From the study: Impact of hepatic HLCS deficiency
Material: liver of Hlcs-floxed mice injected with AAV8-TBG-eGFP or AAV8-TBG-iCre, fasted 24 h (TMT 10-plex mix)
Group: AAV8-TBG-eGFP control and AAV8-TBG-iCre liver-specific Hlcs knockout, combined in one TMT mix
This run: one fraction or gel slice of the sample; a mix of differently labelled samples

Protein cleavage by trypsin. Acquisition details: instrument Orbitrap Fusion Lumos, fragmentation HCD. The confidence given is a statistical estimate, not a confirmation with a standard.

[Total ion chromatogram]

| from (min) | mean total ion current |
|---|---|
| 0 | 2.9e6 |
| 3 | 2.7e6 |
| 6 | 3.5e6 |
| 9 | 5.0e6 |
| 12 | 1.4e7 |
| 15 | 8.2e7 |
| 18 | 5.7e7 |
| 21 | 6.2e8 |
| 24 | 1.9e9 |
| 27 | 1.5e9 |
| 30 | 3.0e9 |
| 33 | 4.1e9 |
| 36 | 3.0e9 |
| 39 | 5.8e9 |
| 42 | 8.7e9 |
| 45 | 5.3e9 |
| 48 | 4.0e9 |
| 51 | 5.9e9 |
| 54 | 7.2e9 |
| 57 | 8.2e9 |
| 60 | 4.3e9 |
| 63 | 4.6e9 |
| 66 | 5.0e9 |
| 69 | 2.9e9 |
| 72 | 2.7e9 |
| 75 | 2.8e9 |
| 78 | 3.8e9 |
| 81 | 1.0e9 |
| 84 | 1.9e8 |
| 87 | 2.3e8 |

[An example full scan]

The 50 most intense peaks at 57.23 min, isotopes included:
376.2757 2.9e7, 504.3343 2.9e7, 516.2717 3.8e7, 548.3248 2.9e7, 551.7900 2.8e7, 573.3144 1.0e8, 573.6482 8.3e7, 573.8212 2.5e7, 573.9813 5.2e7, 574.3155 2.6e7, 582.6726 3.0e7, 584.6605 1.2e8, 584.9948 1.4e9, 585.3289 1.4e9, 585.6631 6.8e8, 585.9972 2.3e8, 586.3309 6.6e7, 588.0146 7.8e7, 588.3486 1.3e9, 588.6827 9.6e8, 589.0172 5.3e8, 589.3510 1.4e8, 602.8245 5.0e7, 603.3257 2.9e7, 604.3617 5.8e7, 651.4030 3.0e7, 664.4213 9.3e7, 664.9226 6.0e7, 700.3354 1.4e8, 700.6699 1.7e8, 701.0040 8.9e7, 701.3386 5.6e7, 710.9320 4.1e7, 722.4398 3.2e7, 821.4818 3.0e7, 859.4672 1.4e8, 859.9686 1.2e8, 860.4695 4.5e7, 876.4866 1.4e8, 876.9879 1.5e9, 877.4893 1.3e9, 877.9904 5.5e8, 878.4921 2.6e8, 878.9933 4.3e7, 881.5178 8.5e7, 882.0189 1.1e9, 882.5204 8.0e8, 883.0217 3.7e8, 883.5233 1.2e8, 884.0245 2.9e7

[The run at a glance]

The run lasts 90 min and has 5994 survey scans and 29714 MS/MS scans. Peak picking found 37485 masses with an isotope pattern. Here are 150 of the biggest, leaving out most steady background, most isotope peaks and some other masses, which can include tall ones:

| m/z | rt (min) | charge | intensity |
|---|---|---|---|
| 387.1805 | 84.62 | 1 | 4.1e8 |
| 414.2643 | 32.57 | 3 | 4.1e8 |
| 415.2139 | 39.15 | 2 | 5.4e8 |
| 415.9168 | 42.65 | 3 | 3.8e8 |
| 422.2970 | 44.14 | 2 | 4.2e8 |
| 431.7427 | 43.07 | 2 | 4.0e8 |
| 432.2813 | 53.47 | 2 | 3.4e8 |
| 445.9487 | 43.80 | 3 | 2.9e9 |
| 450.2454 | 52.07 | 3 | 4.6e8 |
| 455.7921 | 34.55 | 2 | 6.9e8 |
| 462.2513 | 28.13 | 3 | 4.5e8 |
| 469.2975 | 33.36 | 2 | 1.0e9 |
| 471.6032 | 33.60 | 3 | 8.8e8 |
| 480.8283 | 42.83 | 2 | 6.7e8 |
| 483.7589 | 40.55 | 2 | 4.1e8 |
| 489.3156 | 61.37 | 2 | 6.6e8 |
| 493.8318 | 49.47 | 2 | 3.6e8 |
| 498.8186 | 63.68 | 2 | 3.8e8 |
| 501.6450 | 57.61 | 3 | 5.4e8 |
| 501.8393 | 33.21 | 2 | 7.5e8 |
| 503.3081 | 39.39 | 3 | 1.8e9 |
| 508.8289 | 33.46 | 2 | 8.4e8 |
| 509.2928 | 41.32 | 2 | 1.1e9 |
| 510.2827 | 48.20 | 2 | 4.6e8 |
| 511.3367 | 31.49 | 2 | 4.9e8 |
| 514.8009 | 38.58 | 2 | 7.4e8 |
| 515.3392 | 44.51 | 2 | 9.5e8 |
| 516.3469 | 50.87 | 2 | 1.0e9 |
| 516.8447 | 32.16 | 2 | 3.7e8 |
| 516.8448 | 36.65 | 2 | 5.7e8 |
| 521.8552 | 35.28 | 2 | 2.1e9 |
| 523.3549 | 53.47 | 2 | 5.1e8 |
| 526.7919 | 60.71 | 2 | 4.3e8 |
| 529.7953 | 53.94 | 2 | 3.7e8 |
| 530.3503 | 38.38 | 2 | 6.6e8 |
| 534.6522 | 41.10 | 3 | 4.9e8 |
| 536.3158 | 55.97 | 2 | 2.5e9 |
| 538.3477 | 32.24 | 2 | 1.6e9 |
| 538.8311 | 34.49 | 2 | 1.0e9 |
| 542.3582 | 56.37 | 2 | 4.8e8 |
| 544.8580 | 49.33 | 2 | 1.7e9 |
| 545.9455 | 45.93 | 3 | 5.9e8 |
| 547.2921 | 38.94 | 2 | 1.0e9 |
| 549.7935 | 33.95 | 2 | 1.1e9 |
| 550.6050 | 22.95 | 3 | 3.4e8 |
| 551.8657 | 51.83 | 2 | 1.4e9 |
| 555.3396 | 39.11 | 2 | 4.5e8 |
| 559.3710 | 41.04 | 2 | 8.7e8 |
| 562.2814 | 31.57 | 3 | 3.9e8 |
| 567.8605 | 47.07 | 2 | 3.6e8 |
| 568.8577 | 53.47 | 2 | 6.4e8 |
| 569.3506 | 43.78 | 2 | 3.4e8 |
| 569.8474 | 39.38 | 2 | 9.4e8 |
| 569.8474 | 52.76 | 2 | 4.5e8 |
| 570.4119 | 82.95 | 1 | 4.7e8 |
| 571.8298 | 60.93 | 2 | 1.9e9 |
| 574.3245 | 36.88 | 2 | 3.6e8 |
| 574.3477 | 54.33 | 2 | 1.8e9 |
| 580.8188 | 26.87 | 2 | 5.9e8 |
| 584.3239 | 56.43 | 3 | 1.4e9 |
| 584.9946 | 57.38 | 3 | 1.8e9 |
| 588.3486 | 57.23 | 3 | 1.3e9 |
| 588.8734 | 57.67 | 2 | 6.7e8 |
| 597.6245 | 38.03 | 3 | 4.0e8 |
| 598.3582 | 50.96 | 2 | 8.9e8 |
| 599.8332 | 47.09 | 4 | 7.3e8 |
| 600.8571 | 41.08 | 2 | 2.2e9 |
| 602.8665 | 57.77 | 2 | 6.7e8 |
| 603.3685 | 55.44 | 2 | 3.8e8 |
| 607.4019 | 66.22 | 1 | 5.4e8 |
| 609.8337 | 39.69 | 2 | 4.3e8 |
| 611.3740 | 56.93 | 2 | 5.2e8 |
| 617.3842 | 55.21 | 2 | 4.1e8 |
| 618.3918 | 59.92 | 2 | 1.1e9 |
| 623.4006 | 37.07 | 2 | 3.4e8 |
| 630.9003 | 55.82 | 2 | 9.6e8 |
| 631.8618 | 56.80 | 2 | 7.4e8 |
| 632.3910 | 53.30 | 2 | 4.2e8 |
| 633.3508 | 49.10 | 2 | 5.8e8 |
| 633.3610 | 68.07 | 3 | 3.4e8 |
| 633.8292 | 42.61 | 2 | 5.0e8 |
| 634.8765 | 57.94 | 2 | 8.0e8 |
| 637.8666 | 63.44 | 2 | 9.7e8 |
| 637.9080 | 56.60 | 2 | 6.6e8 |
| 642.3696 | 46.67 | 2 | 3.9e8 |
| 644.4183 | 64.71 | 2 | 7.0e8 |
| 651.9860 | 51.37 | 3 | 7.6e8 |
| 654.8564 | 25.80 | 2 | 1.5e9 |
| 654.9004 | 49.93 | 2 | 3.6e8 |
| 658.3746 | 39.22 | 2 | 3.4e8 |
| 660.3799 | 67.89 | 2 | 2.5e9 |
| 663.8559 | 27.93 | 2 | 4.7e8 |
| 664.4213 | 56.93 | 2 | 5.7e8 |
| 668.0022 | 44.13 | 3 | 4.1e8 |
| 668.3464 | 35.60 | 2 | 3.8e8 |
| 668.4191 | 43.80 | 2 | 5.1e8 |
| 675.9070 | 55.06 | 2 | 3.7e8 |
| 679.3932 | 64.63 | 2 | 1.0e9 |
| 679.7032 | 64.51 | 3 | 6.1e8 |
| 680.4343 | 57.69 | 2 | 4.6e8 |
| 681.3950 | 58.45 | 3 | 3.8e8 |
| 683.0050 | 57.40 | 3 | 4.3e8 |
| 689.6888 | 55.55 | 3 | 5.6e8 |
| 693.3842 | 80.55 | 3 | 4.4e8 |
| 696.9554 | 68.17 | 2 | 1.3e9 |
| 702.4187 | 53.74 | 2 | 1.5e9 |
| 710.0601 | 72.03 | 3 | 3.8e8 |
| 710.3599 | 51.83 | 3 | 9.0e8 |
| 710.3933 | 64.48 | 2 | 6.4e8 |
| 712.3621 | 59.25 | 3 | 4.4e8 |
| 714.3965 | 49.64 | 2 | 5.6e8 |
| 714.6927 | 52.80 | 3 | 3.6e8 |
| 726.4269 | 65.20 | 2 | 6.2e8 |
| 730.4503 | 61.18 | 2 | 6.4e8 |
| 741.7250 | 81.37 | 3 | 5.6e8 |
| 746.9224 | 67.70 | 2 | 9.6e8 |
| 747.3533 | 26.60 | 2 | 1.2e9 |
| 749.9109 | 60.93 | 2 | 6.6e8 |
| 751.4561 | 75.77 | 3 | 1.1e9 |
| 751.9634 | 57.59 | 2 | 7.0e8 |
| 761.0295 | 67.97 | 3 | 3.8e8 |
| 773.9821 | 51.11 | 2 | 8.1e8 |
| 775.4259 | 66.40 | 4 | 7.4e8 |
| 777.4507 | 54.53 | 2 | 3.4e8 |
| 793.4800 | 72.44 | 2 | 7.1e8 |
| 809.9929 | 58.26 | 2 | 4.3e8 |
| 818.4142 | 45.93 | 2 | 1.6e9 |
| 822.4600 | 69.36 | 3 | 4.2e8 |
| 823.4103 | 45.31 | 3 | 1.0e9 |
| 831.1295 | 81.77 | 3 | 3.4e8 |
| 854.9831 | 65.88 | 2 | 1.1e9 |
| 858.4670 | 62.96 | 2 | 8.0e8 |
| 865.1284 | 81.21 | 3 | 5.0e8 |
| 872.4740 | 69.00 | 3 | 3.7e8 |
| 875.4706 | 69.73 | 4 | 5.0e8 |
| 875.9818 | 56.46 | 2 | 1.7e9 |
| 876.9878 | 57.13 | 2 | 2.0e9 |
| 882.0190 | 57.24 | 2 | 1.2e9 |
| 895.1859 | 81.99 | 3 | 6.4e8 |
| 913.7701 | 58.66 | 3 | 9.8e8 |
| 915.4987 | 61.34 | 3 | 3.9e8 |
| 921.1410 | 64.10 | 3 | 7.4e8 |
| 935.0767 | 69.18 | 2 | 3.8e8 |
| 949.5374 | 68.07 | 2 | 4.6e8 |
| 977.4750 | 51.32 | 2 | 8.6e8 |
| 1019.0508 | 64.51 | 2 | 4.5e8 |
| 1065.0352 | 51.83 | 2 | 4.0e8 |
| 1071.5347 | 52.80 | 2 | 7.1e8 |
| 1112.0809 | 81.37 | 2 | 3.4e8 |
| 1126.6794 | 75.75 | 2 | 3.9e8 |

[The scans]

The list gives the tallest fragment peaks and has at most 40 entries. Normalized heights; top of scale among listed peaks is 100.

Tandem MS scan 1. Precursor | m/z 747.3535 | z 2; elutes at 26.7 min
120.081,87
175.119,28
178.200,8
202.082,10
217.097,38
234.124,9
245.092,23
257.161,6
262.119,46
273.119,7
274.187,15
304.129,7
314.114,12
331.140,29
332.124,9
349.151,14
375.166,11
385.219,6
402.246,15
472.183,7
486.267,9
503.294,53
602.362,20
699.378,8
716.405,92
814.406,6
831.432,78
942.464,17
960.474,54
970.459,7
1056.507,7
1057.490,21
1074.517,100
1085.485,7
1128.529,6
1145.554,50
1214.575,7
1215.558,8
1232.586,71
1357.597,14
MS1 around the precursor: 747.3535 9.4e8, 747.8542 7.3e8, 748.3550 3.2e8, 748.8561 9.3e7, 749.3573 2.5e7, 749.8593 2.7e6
Candidate: FNSANEDNVTQVR
Confidence: 99%
Protein: Catalase (Cat, P24270)
What each peak is:
120.081,87 "imm(F)"
175.119,28 "y1"
178.200,8 "?"
202.082,10 "int NS"
217.097,38 "?"
234.124,9 "a2"
245.092,23 "b2-NH3"
257.161,6 "y2-NH3"
262.119,46 "b2"
273.119,7 "int NSA"
274.187,15 "y2"
304.129,7 "?"
314.114,12 "?"
331.140,29 "b3-H2O"
332.124,9 "b3-NH3"
349.151,14 "b3"
375.166,11 "?"
385.219,6 "y3-NH3"
402.246,15 "y3"
472.183,7 "?"
486.267,9 "y4-NH3"
503.294,53 "y4"
602.362,20 "y5"
699.378,8 "y6-NH3"
716.405,92 "y6"
814.406,6 "y7-NH3"
831.432,78 "y7"
942.464,17 "y8-H2O"
960.474,54 "y8"
970.459,7 "?"
1056.507,7 "y9-H2O"
1057.490,21 "y9-NH3"
1074.517,100 "y9"
1085.485,7 "?"
1128.529,6 "y10-NH3"
1145.554,50 "y10"
1214.575,7 "y11-H2O"
1215.558,8 "y11-NH3"
1232.586,71 "y11"
1357.597,14 "?"

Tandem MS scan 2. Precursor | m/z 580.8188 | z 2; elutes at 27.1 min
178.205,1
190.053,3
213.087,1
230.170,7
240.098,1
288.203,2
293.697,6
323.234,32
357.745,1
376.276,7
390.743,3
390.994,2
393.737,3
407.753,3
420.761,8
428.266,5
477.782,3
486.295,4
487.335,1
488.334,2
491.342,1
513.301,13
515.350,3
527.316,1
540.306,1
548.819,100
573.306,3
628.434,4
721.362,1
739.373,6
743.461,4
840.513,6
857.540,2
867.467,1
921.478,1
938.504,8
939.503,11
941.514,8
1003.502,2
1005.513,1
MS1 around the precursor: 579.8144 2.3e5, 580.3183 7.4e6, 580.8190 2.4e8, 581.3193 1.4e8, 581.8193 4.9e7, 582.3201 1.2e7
Candidate: [Acetyl]-M[Oxidation]NPDLRK[TMT6plex]
Confidence: 99%
Protein: Peroxisomal acyl-coenzyme A oxidase 1 (Acox1, Q9R0H0)
What each peak is:
178.205,1 "?"
190.053,3 "b1"
213.087,1 "?"
230.170,7 "whole tag"
240.098,1 "b2-CH4SO"
288.203,2 "?"
293.697,6 "?"
323.234,32 "?"
357.745,1 "?"
376.276,7 "y1"
390.743,3 "?"
390.994,2 "?"
393.737,3 "?"
407.753,3 "?"
420.761,8 "y5-NH3++"
428.266,5 "?"
477.782,3 "y6-NH3++"
486.295,4 "y6++"
487.335,1 "?"
488.334,2 "?"
491.342,1 "?"
513.301,13 "?"
515.350,3 "y2-NH3"
527.316,1 "?"
540.306,1 "?"
548.819,100 "parent-CH4SO++"
573.306,3 "?"
628.434,4 "y3-NH3"
721.362,1 "b6-CH4SO"
739.373,6 "?"
743.461,4 "y4-NH3"
840.513,6 "y5-NH3"
857.540,2 "y5"
867.467,1 "?"
921.478,1 "?"
938.504,8 "?"
939.503,11 "?"
941.514,8 "?"
1003.502,2 "?"
1005.513,1 "?"

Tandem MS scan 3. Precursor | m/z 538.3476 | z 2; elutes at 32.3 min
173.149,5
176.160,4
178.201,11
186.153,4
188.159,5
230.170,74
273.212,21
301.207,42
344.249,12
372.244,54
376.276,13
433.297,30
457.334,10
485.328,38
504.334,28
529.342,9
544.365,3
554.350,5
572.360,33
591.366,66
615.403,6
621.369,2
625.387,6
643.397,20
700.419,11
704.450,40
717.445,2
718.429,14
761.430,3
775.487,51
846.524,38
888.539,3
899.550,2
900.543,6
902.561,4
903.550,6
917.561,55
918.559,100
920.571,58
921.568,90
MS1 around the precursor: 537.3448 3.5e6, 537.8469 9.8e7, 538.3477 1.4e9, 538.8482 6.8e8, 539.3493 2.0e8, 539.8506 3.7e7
Candidate: [TMT6plex]-AALSAGK[TMT6plex]
Confidence: 99%
Protein: 3-ketoacyl-CoA thiolase, mitochondrial (Acaa2, Q8BWT1) (or a close relative)
What each peak is:
173.149,5 "?"
176.160,4 "?"
178.201,11 "?"
186.153,4 "?"
188.159,5 "?"
230.170,74 "whole tag"
273.212,21 "a1"
301.207,42 "b1"
344.249,12 "a2"
372.244,54 "b2"
376.276,13 "y1"
433.297,30 "y2"
457.334,10 "a3"
485.328,38 "b3"
504.334,28 "y3"
529.342,9 "parent-H2O++"
544.365,3 "a4"
554.350,5 "b4-H2O"
572.360,33 "b4"
591.366,66 "y4"
615.403,6 "a5"
621.369,2 "?"
625.387,6 "b5-H2O"
643.397,20 "b5"
700.419,11 "b6"
704.450,40 "y5"
717.445,2 "?"
718.429,14 "?"
761.430,3 "?"
775.487,51 "y6"
846.524,38 "?"
888.539,3 "?"
899.550,2 "?"
900.543,6 "?"
902.561,4 "?"
903.550,6 "?"
917.561,55 "?"
918.559,100 "?"
920.571,58 "?"
921.568,90 "?"

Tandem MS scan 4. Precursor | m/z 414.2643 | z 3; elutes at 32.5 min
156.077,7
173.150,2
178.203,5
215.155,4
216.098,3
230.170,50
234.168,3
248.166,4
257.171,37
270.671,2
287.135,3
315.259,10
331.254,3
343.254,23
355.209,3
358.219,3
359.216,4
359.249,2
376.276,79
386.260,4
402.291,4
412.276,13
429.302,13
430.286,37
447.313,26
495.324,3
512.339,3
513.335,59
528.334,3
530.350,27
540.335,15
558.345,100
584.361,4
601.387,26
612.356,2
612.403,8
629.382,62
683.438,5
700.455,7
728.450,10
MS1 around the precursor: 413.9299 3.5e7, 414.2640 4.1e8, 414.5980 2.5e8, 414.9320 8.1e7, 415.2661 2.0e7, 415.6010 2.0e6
Candidate: [TMT6plex]-LSQAVHK[TMT6plex]
Confidence: 99%
Protein: Alpha-1-antitrypsin 1-1 (Serpina1a, P07758) (or a close relative)
What each peak is:
156.077,7 "?"
173.150,2 "?"
178.203,5 "?"
215.155,4 "?"
216.098,3 "int SQ"
230.170,50 "whole tag"
234.168,3 "?"
248.166,4 "?"
257.171,37 "y2++"
270.671,2 "?"
287.135,3 "int SQA"
315.259,10 "a1"
331.254,3 "?"
343.254,23 "b1"
355.209,3 "?"
358.219,3 "?"
359.216,4 "?"
359.249,2 "y1-NH3"
376.276,79 "y1"
386.260,4 "?"
402.291,4 "a2"
412.276,13 "b2-H2O"
429.302,13 "?"
430.286,37 "b2"
447.313,26 "?"
495.324,3 "y2-H2O"
512.339,3 "?"
513.335,59 "y2"
528.334,3 "?"
530.350,27 "a3"
540.335,15 "b3-H2O"
558.345,100 "b3"
584.361,4 "?"
601.387,26 "a4"
612.356,2 "b4-NH3"
612.403,8 "y3"
629.382,62 "b4"
683.438,5 "y4"
700.455,7 "a5"
728.450,10 "b5"

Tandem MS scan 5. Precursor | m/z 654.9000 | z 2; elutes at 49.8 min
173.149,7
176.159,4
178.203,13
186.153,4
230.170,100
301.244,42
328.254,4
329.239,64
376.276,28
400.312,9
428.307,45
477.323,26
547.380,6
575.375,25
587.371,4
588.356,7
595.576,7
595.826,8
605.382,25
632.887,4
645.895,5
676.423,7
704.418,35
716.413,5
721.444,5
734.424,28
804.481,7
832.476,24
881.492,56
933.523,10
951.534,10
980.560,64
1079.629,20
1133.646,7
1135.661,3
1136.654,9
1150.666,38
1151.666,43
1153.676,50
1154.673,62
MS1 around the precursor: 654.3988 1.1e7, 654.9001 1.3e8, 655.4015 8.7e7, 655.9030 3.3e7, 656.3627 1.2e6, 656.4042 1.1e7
Candidate: [TMT6plex]-VVFEQTK[TMT6plex]
Confidence: 99%
Protein: Triosephosphate isomerase (Tpi1, P17751)
What each peak is:
173.149,7 "?"
176.159,4 "?"
178.203,13 "?"
186.153,4 "?"
230.170,100 "whole tag"
301.244,42 "a1"
328.254,4 "?"
329.239,64 "b1"
376.276,28 "y1"
400.312,9 "a2"
428.307,45 "b2"
477.323,26 "y2"
547.380,6 "a3"
575.375,25 "b3"
587.371,4 "y3-H2O"
588.356,7 "y3-NH3"
595.576,7 "?"
595.826,8 "?"
605.382,25 "y3"
632.887,4 "?"
645.895,5 "parent-H2O++"
676.423,7 "a4"
704.418,35 "b4"
716.413,5 "y4-H2O"
721.444,5 "?"
734.424,28 "y4"
804.481,7 "a5"
832.476,24 "b5"
881.492,56 "y5"
933.523,10 "b6"
951.534,10 "?"
980.560,64 "y6"
1079.629,20 "?"
1133.646,7 "?"
1135.661,3 "?"
1136.654,9 "?"
1150.666,38 "?"
1151.666,43 "?"
1153.676,50 "?"
1154.673,62 "?"

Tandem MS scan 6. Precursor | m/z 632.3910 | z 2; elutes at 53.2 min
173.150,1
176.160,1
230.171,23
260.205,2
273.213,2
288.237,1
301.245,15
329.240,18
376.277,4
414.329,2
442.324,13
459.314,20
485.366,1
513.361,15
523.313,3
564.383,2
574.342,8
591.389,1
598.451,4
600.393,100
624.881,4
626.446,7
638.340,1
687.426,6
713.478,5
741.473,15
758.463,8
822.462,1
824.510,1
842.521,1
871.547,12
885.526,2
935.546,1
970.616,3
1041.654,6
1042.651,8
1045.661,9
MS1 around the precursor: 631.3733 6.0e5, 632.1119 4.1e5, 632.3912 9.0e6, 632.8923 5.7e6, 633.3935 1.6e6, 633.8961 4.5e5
Candidate: [TMT6plex]-VLAIDM[Oxidation]K[TMT6plex]
Confidence: 99%
Protein: Bifunctional epoxide hydrolase 2 (Ephx2, P34914)
What each peak is:
173.150,1 "?"
176.160,1 "?"
230.171,23 "whole tag"
260.205,2 "?"
273.213,2 "?"
288.237,1 "?"
301.245,15 "a1"
329.240,18 "b1"
376.277,4 "y1"
414.329,2 "a2"
442.324,13 "b2"
459.314,20 "y2-CH4SO"
485.366,1 "a3"
513.361,15 "b3"
523.313,3 "y2"
564.383,2 "?"
574.342,8 "y3-CH4SO"
591.389,1 "?"
598.451,4 "a4"
600.393,100 "parent-CH4SO++"
624.881,4 "?"
626.446,7 "b4"
638.340,1 "y3"
687.426,6 "y4-CH4SO"
713.478,5 "a5"
741.473,15 "b5"
758.463,8 "y5-CH4SO"
822.462,1 "y5"
824.510,1 "b6-CH4SO"
842.521,1 "?"
871.547,12 "y6-CH4SO"
885.526,2 "?"
935.546,1 "y6"
970.616,3 "?"
1041.654,6 "?"
1042.651,8 "?"
1045.661,9 "?"

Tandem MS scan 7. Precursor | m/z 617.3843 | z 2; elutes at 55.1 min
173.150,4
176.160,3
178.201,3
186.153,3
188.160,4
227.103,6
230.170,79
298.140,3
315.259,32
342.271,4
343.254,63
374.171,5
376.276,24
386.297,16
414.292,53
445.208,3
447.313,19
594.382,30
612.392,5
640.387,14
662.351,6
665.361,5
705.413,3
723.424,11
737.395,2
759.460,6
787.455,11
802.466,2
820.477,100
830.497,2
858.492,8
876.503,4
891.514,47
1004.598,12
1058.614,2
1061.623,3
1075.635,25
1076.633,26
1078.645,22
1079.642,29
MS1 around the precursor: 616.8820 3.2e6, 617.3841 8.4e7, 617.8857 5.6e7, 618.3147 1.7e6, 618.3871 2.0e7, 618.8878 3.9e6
Candidate: [TMT6plex]-LAPEFAK[TMT6plex]
Confidence: 99%
Protein: Peroxiredoxin-6 (Prdx6, O08709)
What each peak is:
173.150,4 "?"
176.160,3 "?"
178.201,3 "?"
186.153,3 "?"
188.160,4 "?"
227.103,6 "int PE"
230.170,79 "whole tag"
298.140,3 "int APE"
315.259,32 "a1"
342.271,4 "?"
343.254,63 "b1"
374.171,5 "int PEF"
376.276,24 "y1"
386.297,16 "a2"
414.292,53 "b2"
445.208,3 "int APEF"
447.313,19 "y2"
594.382,30 "y3"
612.392,5 "a4"
640.387,14 "b4"
662.351,6 "?"
665.361,5 "?"
705.413,3 "y4-H2O"
723.424,11 "y4"
737.395,2 "?"
759.460,6 "a5"
787.455,11 "b5"
802.466,2 "y5-H2O"
820.477,100 "y5"
830.497,2 "a6"
858.492,8 "b6"
876.503,4 "?"
891.514,47 "y6"
1004.598,12 "?"
1058.614,2 "?"
1061.623,3 "?"
1075.635,25 "?"
1076.633,26 "?"
1078.645,22 "?"
1079.642,29 "?"

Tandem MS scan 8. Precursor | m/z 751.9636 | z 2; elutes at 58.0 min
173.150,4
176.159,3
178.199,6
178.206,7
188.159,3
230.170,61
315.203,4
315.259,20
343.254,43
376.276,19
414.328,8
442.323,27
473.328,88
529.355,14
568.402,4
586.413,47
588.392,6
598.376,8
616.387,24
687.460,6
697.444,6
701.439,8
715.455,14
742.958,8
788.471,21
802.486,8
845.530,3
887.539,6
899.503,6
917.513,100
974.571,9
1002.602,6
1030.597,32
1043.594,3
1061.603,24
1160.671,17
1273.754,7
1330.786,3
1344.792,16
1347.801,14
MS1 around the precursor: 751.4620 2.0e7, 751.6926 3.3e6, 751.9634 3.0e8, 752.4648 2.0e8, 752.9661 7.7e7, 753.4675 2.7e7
Candidate: [TMT6plex]-LVSSVSDLPK[TMT6plex]
Confidence: 99%
Protein: Hydroxymethylglutaryl-CoA synthase, mitochondrial (Hmgcs2, P54869)
What each peak is:
173.150,4 "?"
176.159,3 "?"
178.199,6 "?"
178.206,7 "?"
188.159,3 "?"
230.170,61 "whole tag"
315.203,4 "?"
315.259,20 "a1"
343.254,43 "b1"
376.276,19 "y1"
414.328,8 "a2"
442.323,27 "b2"
473.328,88 "y2"
529.355,14 "b3"
568.402,4 "y3-H2O"
586.413,47 "y3"
588.392,6 "a4"
598.376,8 "b4-H2O"
616.387,24 "b4"
687.460,6 "a5"
697.444,6 "b5-H2O"
701.439,8 "y4"
715.455,14 "b5"
742.958,8 "parent-H2O++"
788.471,21 "y5"
802.486,8 "b6"
845.530,3 "?"
887.539,6 "y6"
899.503,6 "b7-H2O"
917.513,100 "b7"
974.571,9 "y7"
1002.602,6 "a8"
1030.597,32 "b8"
1043.594,3 "y8-H2O"
1061.603,24 "y8"
1160.671,17 "y9"
1273.754,7 "?"
1330.786,3 "?"
1344.792,16 "?"
1347.801,14 "?"

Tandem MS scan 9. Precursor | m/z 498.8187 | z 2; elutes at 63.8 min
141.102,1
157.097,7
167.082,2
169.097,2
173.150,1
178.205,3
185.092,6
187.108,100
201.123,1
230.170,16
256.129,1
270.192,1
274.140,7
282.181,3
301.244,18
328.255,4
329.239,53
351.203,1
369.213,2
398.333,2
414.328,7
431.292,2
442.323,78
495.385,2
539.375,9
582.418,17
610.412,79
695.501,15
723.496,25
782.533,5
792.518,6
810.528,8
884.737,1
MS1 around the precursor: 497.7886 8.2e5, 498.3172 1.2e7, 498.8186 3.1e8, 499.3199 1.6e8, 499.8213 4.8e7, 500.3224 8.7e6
Candidate: [TMT6plex]-VLPALSPA
Confidence: 99%
Protein: Fumarylacetoacetase (Fah, P35505)
What each peak is:
141.102,1 "?"
157.097,7 "int SP-CO"
167.082,2 "int SP-H2O"
169.097,2 "y2-H2O"
173.150,1 "?"
178.205,3 "?"
185.092,6 "int SP"
187.108,100 "y2"
201.123,1 "int LS"
230.170,16 "whole tag"
256.129,1 "y3-H2O"
270.192,1 "?"
274.140,7 "y3"
282.181,3 "int LPA"
301.244,18 "a1"
328.255,4 "?"
329.239,53 "b1"
351.203,1 "?"
369.213,2 "y4-H2O"
398.333,2 "?"
414.328,7 "a2"
431.292,2 "?"
442.323,78 "b2"
495.385,2 "?"
539.375,9 "b3"
582.418,17 "a4"
610.412,79 "b4"
695.501,15 "a5"
723.496,25 "b5"
782.533,5 "a6"
792.518,6 "b6-H2O"
810.528,8 "b6"
884.737,1 "?"

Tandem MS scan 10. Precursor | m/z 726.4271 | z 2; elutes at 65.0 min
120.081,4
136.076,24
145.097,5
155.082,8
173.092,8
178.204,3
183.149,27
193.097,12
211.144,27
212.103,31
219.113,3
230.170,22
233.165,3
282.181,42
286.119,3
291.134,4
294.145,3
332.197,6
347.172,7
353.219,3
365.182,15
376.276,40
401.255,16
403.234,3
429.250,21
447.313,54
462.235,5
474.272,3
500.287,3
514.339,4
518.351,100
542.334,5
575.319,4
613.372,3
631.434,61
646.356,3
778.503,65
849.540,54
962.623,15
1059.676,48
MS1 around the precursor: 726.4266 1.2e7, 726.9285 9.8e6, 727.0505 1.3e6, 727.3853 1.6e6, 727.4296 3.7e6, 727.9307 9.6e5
Candidate: ATGYPLAFIAAK[TMT6plex]
Confidence: 99%
Protein: Carbamoyl-phosphate synthase [ammonia], mitochondrial (Cps1, Q8C196)
What each peak is:
120.081,4 "imm(F)"
136.076,24 "imm(Y)"
145.097,5 "a2"
155.082,8 "b2-H2O"
173.092,8 "b2"
178.204,3 "?"
183.149,27 "int PL-CO"
193.097,12 "?"
211.144,27 "int PL"
212.103,31 "b3-H2O"
219.113,3 "int AF"
230.170,22 "whole tag"
233.165,3 "?"
282.181,42 "int PLA"
286.119,3 "?"
291.134,4 "?"
294.145,3 "?"
332.197,6 "int LAF"
347.172,7 "?"
353.219,3 "?"
365.182,15 "?"
376.276,40 "y1"
401.255,16 "?"
403.234,3 "int AFIA"
429.250,21 "int PLAF"
447.313,54 "y2"
462.235,5 "?"
474.272,3 "?"
500.287,3 "?"
514.339,4 "?"
518.351,100 "y3"
542.334,5 "int PLAFI"
575.319,4 "?"
613.372,3 "int PLAFIA"
631.434,61 "y4"
646.356,3 "?"
778.503,65 "y5"
849.540,54 "y6"
962.623,15 "y7"
1059.676,48 "y8"

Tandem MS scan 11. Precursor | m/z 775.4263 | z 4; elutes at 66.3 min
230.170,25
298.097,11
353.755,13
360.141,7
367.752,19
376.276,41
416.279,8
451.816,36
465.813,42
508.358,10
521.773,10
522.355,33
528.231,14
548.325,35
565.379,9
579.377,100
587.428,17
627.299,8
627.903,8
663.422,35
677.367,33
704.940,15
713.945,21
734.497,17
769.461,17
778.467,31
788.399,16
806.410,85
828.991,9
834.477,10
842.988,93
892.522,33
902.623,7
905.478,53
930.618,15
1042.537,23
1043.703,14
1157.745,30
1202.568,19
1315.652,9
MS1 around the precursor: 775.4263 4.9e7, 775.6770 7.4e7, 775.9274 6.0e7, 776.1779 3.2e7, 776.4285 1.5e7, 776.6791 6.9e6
Candidate: [TMT6plex]-K[TMT6plex]FPVLNPATEEVIC[Carbamidomethyl]HVEEGDK[TMT6plex]
Confidence: 99%
Protein: Aldehyde dehydrogenase 1A1 (Aldh1a1, P24549) (or a close relative)
What each peak is:
230.170,25 "whole tag"
298.097,11 "int C[Carbamidomethyl]H"
353.755,13 "?"
360.141,7 "int TEE"
367.752,19 "b2++"
376.276,41 "y1"
416.279,8 "b3++"
451.816,36 "?"
465.813,42 "b4++"
508.358,10 "?"
521.773,10 "y7++"
522.355,33 "b5++"
528.231,14 "int PATEE"
548.325,35 "y3"
565.379,9 "?"
579.377,100 "b6++"
587.428,17 "b1"
627.299,8 "int PATEEV"
627.903,8 "b7++"
663.422,35 "b8++"
677.367,33 "y4"
704.940,15 "b9-H2O++"
713.945,21 "b9++"
734.497,17 "b2"
769.461,17 "b10-H2O++"
778.467,31 "b10++"
788.399,16 "y5-H2O"
806.410,85 "y5"
828.991,9 "?"
834.477,10 "b11-NH3++"
842.988,93 "b11++"
892.522,33 "b12++"
902.623,7 "a4"
905.478,53 "y6"
930.618,15 "b4"
1042.537,23 "y7"
1043.703,14 "b5"
1157.745,30 "b6"
1202.568,19 "y8"
1315.652,9 "y9"

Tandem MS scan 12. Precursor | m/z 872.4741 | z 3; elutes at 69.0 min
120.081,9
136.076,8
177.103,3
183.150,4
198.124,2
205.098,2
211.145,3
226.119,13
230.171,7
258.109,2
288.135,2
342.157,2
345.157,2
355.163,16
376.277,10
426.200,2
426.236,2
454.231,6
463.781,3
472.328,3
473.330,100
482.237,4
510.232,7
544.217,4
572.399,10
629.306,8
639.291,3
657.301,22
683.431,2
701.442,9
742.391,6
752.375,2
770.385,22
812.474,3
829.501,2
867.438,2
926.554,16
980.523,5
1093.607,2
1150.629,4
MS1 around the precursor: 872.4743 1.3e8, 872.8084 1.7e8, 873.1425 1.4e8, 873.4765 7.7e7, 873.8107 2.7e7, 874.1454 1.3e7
Candidate: LSDGHFIPILGFGTYAPQEVPK[TMT6plex]
Confidence: 99%
Protein: Estradiol 17 beta-dehydrogenase 5 (Akr1c6, P70694)
What each peak is:
120.081,9 "imm(F)"
136.076,8 "imm(Y)"
177.103,3 "int GF-CO"
183.150,4 "int IP-CO"
198.124,2 "int PQ-CO"
205.098,2 "int GF"
211.145,3 "int IP"
226.119,13 "int PQ"
230.171,7 "whole tag"
258.109,2 "int QE"
288.135,2 "?"
342.157,2 "int GHF"
345.157,2 "?"
355.163,16 "b4-H2O"
376.277,10 "y1"
426.200,2 "int APQE"
426.236,2 "?"
454.231,6 "int PQEV"
463.781,3 "y6++"
472.328,3 "?"
473.330,100 "y2"
482.237,4 "a5"
510.232,7 "b5"
544.217,4 "?"
572.399,10 "y3"
629.306,8 "a6"
639.291,3 "b6-H2O"
657.301,22 "b6"
683.431,2 "y4-H2O"
701.442,9 "y4"
742.391,6 "a7"
752.375,2 "b7-H2O"
770.385,22 "b7"
812.474,3 "y5-NH3"
829.501,2 "y5"
867.438,2 "b8"
926.554,16 "y6"
980.523,5 "b9"
1093.607,2 "b10"
1150.629,4 "b11"

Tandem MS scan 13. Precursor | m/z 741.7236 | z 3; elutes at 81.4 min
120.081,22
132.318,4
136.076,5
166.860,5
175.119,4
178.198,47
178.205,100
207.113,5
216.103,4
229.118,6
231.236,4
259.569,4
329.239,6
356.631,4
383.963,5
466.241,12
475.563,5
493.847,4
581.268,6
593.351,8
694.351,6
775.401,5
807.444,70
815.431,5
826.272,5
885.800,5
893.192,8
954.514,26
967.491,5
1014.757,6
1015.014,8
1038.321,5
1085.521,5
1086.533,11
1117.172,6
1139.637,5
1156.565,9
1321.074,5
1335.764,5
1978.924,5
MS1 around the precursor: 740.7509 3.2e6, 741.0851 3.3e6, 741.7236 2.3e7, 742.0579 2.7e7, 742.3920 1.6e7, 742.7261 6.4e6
Candidate: [TMT6plex]-VTYVDFLAYDILDQYR
Confidence: 99%
Protein: Glutathione S-transferase Mu 1 (Gstm1, P10649) (or a close relative)
What each peak is:
120.081,22 "imm(F)"
132.318,4 "?"
136.076,5 "imm(Y)"
166.860,5 "?"
175.119,4 "y1"
178.198,47 "?"
178.205,100 "?"
207.113,5 "?"
216.103,4 "?"
229.118,6 "?"
231.236,4 "?"
259.569,4 "?"
329.239,6 "b1"
356.631,4 "?"
383.963,5 "?"
466.241,12 "y3"
475.563,5 "?"
493.847,4 "?"
581.268,6 "y4"
593.351,8 "b3"
694.351,6 "y5"
775.401,5 "?"
807.444,70 "b5"
815.431,5 "?"
826.272,5 "?"
885.800,5 "?"
893.192,8 "?"
954.514,26 "b6"
967.491,5 "?"
1014.757,6 "?"
1015.014,8 "?"
1038.321,5 "?"
1085.521,5 "y8"
1086.533,11 "?"
1117.172,6 "?"
1139.637,5 "?"
1156.565,9 "y9"
1321.074,5 "?"
1335.764,5 "?"
1978.924,5 "?"

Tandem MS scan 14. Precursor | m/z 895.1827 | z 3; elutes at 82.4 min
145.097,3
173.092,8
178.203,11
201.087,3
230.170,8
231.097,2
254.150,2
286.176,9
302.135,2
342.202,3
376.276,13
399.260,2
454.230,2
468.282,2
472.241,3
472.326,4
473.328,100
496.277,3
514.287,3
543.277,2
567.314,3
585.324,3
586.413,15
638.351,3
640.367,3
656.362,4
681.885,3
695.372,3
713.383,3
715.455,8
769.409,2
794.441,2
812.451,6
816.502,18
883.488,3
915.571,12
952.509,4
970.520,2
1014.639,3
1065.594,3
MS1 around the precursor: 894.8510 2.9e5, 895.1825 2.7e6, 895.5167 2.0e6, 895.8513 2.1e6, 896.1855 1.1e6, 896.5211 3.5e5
Candidate: TALLDAAGVASLLTTAEAVVTEIPK[TMT6plex]
Confidence: 99%
Protein: 60 kDa heat shock protein, mitochondrial (Hspd1, P63038)
What each peak is:
145.097,3 "a2"
173.092,8 "b2"
178.203,11 "?"
201.087,3 "int AE"
230.170,8 "whole tag"
231.097,2 "int TE"
254.150,2 "?"
286.176,9 "b3"
302.135,2 "int TAE"
342.202,3 "int LLD"
376.276,13 "y1"
399.260,2 "b4"
454.230,2 "?"
468.282,2 "?"
472.241,3 "?"
472.326,4 "?"
473.328,100 "y2"
496.277,3 "b5-H2O"
514.287,3 "b5"
543.277,2 "?"
567.314,3 "b6-H2O"
585.324,3 "b6"
586.413,15 "y3"
638.351,3 "b7-H2O"
640.367,3 "?"
656.362,4 "b7"
681.885,3 "?"
695.372,3 "b8-H2O"
713.383,3 "b8"
715.455,8 "y4"
769.409,2 "?"
794.441,2 "b9-H2O"
812.451,6 "b9"
816.502,18 "y5"
883.488,3 "b10"
915.571,12 "y6"
952.509,4 "b11-H2O"
970.520,2 "b11"
1014.639,3 "y7"
1065.594,3 "b12-H2O"

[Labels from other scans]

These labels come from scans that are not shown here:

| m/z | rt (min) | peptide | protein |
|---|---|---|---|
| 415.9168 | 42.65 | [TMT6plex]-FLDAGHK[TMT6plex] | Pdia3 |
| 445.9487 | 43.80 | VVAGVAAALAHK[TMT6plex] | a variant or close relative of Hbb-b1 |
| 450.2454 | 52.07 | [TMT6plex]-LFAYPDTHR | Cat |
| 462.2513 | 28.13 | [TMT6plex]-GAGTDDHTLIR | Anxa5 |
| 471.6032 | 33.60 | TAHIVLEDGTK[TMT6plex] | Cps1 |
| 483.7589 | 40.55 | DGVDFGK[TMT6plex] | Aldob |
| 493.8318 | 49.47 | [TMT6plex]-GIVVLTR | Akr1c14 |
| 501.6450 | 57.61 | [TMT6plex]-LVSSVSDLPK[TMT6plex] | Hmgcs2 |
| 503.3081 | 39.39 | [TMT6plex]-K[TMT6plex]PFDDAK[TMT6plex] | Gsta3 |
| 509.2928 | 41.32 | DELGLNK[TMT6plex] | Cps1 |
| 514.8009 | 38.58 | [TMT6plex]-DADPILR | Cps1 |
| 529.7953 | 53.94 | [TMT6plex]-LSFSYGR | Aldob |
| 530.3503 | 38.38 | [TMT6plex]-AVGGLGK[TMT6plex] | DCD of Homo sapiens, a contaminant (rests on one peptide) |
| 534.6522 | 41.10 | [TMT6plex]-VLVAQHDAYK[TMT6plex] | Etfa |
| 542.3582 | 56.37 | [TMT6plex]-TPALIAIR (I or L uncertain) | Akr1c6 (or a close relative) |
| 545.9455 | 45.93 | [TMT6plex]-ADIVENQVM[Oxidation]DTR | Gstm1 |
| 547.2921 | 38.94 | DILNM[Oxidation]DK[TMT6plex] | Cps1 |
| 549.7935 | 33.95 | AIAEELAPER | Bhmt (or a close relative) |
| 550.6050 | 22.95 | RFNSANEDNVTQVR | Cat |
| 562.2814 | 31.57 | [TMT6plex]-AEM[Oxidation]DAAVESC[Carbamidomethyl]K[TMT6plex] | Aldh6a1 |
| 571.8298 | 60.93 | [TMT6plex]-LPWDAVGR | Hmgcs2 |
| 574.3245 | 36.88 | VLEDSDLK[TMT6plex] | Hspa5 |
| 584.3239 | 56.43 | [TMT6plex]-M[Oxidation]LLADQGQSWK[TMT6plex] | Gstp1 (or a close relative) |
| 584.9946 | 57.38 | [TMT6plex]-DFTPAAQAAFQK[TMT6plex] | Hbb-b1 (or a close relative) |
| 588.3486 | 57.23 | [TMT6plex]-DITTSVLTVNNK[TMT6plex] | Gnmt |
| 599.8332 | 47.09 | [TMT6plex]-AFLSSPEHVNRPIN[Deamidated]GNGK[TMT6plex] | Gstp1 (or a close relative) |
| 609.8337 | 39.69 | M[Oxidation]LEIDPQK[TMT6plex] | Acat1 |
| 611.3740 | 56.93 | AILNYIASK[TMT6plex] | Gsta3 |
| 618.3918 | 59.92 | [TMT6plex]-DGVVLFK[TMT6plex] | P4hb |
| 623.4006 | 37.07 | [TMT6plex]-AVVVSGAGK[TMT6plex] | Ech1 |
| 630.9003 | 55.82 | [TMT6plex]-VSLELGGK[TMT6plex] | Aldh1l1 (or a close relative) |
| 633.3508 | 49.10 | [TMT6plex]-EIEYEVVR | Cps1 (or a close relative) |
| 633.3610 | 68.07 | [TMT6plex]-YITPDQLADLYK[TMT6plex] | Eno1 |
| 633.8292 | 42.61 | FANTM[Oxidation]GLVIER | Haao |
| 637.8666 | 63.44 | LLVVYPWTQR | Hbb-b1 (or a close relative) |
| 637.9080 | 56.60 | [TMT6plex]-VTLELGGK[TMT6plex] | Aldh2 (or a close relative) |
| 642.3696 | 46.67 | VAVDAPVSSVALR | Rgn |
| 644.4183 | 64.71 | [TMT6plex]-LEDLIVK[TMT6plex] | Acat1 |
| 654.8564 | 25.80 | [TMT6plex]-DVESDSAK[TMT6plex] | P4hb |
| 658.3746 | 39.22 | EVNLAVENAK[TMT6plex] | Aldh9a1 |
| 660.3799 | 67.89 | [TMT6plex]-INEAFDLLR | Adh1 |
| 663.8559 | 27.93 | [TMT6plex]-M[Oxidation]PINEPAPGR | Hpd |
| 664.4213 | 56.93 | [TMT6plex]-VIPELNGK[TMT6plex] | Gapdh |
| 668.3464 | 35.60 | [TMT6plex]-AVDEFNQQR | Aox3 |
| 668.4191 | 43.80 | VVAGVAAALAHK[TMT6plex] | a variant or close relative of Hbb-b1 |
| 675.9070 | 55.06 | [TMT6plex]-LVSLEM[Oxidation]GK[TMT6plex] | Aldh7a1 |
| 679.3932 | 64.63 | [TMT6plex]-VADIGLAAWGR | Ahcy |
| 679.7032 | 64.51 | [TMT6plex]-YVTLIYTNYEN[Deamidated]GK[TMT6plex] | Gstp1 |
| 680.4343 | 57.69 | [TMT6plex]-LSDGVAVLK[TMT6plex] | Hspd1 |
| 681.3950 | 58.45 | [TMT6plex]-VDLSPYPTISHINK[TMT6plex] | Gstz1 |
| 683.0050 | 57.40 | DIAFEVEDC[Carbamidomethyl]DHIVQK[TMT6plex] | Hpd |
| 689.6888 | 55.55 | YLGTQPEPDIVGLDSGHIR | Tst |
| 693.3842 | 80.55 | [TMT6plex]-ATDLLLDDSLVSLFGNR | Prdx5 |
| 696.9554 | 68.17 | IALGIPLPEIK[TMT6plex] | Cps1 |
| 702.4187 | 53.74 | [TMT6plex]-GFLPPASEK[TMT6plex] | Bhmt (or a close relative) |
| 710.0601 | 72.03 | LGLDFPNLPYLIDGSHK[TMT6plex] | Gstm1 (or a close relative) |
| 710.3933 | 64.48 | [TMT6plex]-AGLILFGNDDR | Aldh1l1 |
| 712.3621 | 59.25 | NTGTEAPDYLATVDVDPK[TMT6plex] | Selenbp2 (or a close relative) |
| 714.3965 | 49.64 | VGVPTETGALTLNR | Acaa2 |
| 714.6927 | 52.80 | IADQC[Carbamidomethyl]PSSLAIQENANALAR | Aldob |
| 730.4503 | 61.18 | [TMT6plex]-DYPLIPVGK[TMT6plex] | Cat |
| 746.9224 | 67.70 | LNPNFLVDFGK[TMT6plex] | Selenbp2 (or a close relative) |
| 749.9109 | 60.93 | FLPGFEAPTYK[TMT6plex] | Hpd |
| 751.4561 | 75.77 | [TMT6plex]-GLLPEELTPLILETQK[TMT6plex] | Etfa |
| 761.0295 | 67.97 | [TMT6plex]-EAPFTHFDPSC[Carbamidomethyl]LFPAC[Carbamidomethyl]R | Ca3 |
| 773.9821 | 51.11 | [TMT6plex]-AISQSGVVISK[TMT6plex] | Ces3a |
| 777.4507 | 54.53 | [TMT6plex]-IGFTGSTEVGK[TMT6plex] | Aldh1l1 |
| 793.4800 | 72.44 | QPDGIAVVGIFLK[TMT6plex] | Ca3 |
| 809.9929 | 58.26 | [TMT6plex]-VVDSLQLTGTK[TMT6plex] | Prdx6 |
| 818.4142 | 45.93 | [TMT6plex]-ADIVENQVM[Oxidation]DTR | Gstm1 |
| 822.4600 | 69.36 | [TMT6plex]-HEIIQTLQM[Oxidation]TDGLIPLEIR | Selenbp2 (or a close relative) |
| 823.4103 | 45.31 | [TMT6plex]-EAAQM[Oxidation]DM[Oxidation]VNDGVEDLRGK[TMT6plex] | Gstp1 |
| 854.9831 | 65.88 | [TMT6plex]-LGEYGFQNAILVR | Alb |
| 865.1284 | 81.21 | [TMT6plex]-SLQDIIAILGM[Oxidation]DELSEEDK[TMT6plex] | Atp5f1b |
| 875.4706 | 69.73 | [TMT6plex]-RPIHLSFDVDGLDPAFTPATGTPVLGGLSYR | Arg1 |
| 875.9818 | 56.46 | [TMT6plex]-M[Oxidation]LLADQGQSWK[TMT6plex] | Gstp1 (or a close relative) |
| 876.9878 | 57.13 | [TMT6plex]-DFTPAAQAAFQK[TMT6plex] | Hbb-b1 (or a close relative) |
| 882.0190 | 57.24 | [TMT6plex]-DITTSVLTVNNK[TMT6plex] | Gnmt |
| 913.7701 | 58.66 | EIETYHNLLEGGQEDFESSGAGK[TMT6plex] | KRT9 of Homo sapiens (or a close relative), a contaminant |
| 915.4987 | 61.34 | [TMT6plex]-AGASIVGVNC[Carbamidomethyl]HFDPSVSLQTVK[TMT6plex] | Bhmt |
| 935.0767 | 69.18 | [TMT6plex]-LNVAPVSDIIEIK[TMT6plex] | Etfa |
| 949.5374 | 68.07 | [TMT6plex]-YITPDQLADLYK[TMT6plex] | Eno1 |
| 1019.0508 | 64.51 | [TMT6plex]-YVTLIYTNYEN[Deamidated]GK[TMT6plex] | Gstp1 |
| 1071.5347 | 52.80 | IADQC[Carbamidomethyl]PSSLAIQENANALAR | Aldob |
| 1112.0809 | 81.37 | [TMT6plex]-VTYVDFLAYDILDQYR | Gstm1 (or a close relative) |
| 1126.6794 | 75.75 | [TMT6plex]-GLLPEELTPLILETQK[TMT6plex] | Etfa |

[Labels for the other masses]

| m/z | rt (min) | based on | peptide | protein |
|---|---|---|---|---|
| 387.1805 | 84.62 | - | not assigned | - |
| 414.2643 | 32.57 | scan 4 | [TMT6plex]-LSQAVHK[TMT6plex] | Serpina1a (or a close relative) |
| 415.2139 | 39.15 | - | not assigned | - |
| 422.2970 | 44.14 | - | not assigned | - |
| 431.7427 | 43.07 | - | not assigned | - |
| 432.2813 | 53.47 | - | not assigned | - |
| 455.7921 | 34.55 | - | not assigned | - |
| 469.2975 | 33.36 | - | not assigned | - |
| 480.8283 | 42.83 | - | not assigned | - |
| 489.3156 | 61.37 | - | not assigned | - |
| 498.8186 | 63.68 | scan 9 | [TMT6plex]-VLPALSPA | Fah |
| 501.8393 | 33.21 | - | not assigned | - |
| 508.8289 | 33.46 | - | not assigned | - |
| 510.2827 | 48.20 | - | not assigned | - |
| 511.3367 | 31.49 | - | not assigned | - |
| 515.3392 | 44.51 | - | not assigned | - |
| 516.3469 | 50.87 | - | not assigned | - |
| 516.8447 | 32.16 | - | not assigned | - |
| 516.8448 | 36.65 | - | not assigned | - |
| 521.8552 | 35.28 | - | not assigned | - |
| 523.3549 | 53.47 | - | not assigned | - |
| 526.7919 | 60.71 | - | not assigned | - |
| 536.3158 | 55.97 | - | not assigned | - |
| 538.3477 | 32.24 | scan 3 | [TMT6plex]-AALSAGK[TMT6plex] | Acaa2 (or a close relative) |
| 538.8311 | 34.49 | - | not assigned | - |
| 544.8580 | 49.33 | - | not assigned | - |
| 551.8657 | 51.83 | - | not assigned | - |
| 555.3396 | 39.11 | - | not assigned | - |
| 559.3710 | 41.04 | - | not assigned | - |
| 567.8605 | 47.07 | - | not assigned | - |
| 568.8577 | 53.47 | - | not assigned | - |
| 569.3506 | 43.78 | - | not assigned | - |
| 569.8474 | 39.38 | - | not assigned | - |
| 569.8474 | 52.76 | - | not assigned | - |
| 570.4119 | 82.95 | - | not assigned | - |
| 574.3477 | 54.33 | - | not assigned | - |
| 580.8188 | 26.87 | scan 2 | [Acetyl]-M[Oxidation]NPDLRK[TMT6plex] | Acox1 |
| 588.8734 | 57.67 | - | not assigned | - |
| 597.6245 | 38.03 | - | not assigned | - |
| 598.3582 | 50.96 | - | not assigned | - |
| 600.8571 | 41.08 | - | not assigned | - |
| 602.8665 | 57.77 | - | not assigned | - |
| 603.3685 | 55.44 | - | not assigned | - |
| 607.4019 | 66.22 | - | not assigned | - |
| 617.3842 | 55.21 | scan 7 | [TMT6plex]-LAPEFAK[TMT6plex] | Prdx6 |
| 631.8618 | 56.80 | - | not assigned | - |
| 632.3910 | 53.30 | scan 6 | [TMT6plex]-VLAIDM[Oxidation]K[TMT6plex] | Ephx2 |
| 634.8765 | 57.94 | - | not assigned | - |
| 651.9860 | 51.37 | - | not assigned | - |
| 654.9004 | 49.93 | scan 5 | [TMT6plex]-VVFEQTK[TMT6plex] | Tpi1 |
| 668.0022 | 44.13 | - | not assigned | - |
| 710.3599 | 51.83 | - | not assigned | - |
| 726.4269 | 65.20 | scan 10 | ATGYPLAFIAAK[TMT6plex] | Cps1 |
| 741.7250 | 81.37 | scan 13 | [TMT6plex]-VTYVDFLAYDILDQYR | Gstm1 (or a close relative) |
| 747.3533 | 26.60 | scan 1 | FNSANEDNVTQVR | Cat |
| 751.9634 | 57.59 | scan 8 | [TMT6plex]-LVSSVSDLPK[TMT6plex] | Hmgcs2 |
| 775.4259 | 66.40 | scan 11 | [TMT6plex]-K[TMT6plex]FPVLNPATEEVIC[Carbamidomethyl]HVEEGDK[TMT6plex] | Aldh1a1 (or a close relative) |
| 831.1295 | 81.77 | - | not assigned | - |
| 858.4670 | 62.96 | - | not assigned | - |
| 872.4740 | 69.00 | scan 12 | LSDGHFIPILGFGTYAPQEVPK[TMT6plex] | Akr1c6 |
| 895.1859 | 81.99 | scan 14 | TALLDAAGVASLLTTAEAVVTEIPK[TMT6plex] | Hspd1 |
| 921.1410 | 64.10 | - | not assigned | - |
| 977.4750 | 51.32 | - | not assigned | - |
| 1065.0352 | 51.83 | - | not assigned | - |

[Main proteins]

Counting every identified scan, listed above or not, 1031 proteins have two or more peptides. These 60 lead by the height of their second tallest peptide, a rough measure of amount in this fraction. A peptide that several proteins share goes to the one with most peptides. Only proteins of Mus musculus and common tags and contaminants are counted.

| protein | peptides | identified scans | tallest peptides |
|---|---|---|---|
| Hemoglobin subunit beta-1 (Hbb-b1, P02088) | 11 | 223 | 2.9e9 2.0e9 9.7e8 |
| Carbamoyl-phosphate synthase [ammonia], mitochondrial (Cps1, Q8C196) | 31 | 258 | 1.3e9 1.1e9 1.0e9 |
| Betaine--homocysteine S-methyltransferase 1 (Bhmt, O35490) | 14 | 200 | 1.5e9 1.1e9 3.9e8 |
| Protein disulfide-isomerase (P4hb, P09103) | 7 | 20 | 1.5e9 1.1e9 2.1e7 |
| Glutathione S-transferase P 1 (Gstp1, P19157) | 7 | 154 | 1.7e9 1.0e9 7.3e8 |
| Adenosylhomocysteinase (Ahcy, P50247) | 9 | 46 | 1.0e9 8.5e8 2.1e7 |
| Carbonic anhydrase 3 (Ca3, P16015) | 8 | 97 | 1.4e9 7.1e8 3.8e8 |
| Hydroxymethylglutaryl-CoA synthase, mitochondrial (Hmgcs2, P54869) | 13 | 59 | 1.9e9 7.0e8 8.9e7 |
| Catalase (Cat, P24270) | 12 | 42 | 1.2e9 6.4e8 4.6e8 |
| Cytosolic 10-formyltetrahydrofolate dehydrogenase (Aldh1l1, Q8R0Y6) | 16 | 40 | 9.6e8 6.4e8 3.4e8 |
| Glutathione S-transferase Mu 1 (Gstm1, P10649) | 10 | 33 | 1.6e9 5.6e8 3.8e8 |
| 3-ketoacyl-CoA thiolase, mitochondrial (Acaa2, Q8BWT1) | 9 | 29 | 1.6e9 5.6e8 1.2e8 |
| Glutathione S-transferase A3 (Gsta3, P30115) | 6 | 85 | 1.8e9 5.2e8 2.3e8 |
| Electron transfer flavoprotein subunit alpha, mitochondrial (Etfa, Q99LC5) | 9 | 27 | 1.1e9 4.9e8 3.8e8 |
| 4-hydroxyphenylpyruvate dioxygenase (Hpd, P49429) | 9 | 66 | 6.6e8 4.7e8 4.3e8 |
| 60 kDa heat shock protein, mitochondrial (Hspd1, P63038) | 13 | 89 | 6.4e8 4.6e8 4.9e7 |
| Selenium-binding protein 2 (Selenbp2, Q63836) | 10 | 32 | 9.6e8 4.4e8 4.2e8 |
| Acetyl-CoA acetyltransferase, mitochondrial (Acat1, Q8QZT1) | 7 | 19 | 7.0e8 4.3e8 1.2e8 |
| Glyceraldehyde-3-phosphate dehydrogenase (Gapdh, P16858) | 11 | 40 | 5.7e8 4.2e8 1.3e8 |
| Fructose-bisphosphate aldolase B (Aldob, Q91Y97) | 17 | 236 | 7.1e8 4.1e8 3.7e8 |
| Peroxiredoxin-6 (Prdx6, O08709) | 7 | 24 | 4.3e8 4.1e8 1.7e8 |
| Estradiol 17 beta-dehydrogenase 5 (Akr1c6, P70694) | 9 | 24 | 4.8e8 3.7e8 5.0e7 |
| Aldehyde dehydrogenase, mitochondrial (Aldh2, P47738) | 11 | 89 | 6.6e8 3.4e8 3.2e8 |
| Protein disulfide-isomerase A3 (Pdia3, P27773) | 6 | 20 | 3.8e8 3.0e8 5.4e7 |
| Triosephosphate isomerase (Tpi1, P17751) | 4 | 27 | 3.6e8 2.9e8 2.5e7 |
| Bifunctional epoxide hydrolase 2 (Ephx2, P34914) | 11 | 25 | 4.2e8 2.7e8 9.8e7 |
| Sarcosine dehydrogenase, mitochondrial (Sardh, Q99LB7) | 10 | 22 | 2.9e8 2.6e8 1.8e8 |
| Glycine N-methyltransferase (Gnmt, Q9QXF8) | 9 | 29 | 1.3e9 2.5e8 1.5e8 |
| Alpha-enolase (Eno1, P17182) | 10 | 26 | 4.6e8 2.5e8 1.2e8 |
| Aldehyde dehydrogenase 1A1 (Aldh1a1, P24549) | 8 | 20 | 7.4e8 2.5e8 4.6e7 |
| Lactoylglutathione lyase (Glo1, Q9CPU0) | 3 | 9 | 3.2e8 2.3e8 4.9e6 |
| Triokinase/FMN cyclase (Tkfc, Q8VC30) | 4 | 13 | 2.4e8 2.2e8 5.2e7 |
| Alpha-aminoadipic semialdehyde dehydrogenase (Aldh7a1, Q9DBF1) | 8 | 28 | 3.7e8 2.1e8 1.8e8 |
| Elongation factor 1-alpha 1 (Eef1a1, P10126) | 6 | 22 | 3.0e8 2.0e8 6.8e7 |
| Electron transfer flavoprotein subunit beta (Etfb, Q9DCW4) | 4 | 11 | 2.8e8 2.0e8 7.8e7 |
| Aspartate aminotransferase, mitochondrial (Got2, P05202) | 8 | 24 | 2.1e8 1.9e8 8.4e7 |
| Regucalcin (Rgn, Q64374) | 6 | 14 | 3.9e8 1.9e8 6.0e7 |
| Heat shock cognate 71 kDa protein (Hspa8, P63017) | 11 | 58 | 2.3e8 1.8e8 4.3e7 |
| Long-chain-fatty-acid--CoA ligase 1 (Acsl1, P41216) | 15 | 37 | 2.0e8 1.8e8 6.1e7 |
| Peroxiredoxin-5, mitochondrial (Prdx5, P99029) | 7 | 24 | 4.4e8 1.8e8 7.0e7 |
| Peroxisomal acyl-coenzyme A oxidase 1 (Acox1, Q9R0H0) | 8 | 21 | 5.9e8 1.8e8 8.6e7 |
| Small ribosomal subunit protein RACK1 (Rack1, P68040) | 3 | 6 | 2.0e8 1.8e8 1.9e6 |
| Annexin A5 (Anxa5, P48036) | 3 | 11 | 4.5e8 1.7e8 1.5e6 |
| Phosphoglucomutase-1 (Pgm1, Q9D0F9) | 6 | 15 | 2.5e8 1.6e8 1.1e8 |
| Ras-related protein Rab-1A (Rab1a, P62821) | 5 | 8 | 2.3e8 1.6e8 5.3e6 |
| Albumin (Alb, P07724) | 21 | 66 | 1.1e9 1.5e8 7.1e7 |
| Carboxylesterase 3A (Ces3a, Q63880) | 6 | 66 | 8.1e8 1.5e8 7.8e7 |
| ATP synthase F(1) complex catalytic subunit beta, mitochondrial (Atp5f1b, P56480) | 11 | 41 | 5.0e8 1.4e8 6.2e7 |
| Short-chain specific acyl-CoA dehydrogenase, mitochondrial (Acads, Q07417) | 6 | 20 | 1.6e8 1.4e8 2.4e7 |
| Fumarylacetoacetase (Fah, P35505) | 8 | 19 | 3.8e8 1.4e8 3.3e6 |
| 10 kDa heat shock protein, mitochondrial (Hspe1, Q64433) | 4 | 11 | 1.8e8 1.4e8 1.3e8 |
| UDP-glucuronosyltransferase (Ugt2b36, Q3UEP4) | 4 | 7 | 1.9e8 1.4e8 3.9e7 |
| Glucose-6-phosphate isomerase (Gpi, P06745) | 10 | 39 | 3.4e8 1.3e8 1.1e8 |
| Glycogen phosphorylase, liver form (Pygl, Q9ET01) | 11 | 38 | 1.6e8 1.3e8 1.0e8 |
| Endoplasmic reticulum chaperone BiP (Hspa5, P20029) | 4 | 9 | 3.6e8 1.3e8 5.3e7 |
| Mitochondrial amidoxime reducing component 2 (Mtarc2, Q922Q1) (or a close relative) | 3 | 7 | 2.2e8 1.3e8 7.8e7 |
| Adenosine kinase (Adk, P55264) | 5 | 44 | 1.3e8 1.2e8 3.1e7 |
| Pyruvate carboxylase, mitochondrial (Pc, Q05920) | 11 | 27 | 1.3e8 1.2e8 6.0e7 |
| Glutamate dehydrogenase 1, mitochondrial (Glud1, P26443) | 8 | 26 | 2.3e8 1.2e8 8.3e7 |
| Very long-chain specific acyl-CoA dehydrogenase, mitochondrial (Acadvl, P50544) | 6 | 14 | 1.9e8 1.2e8 6.5e7 |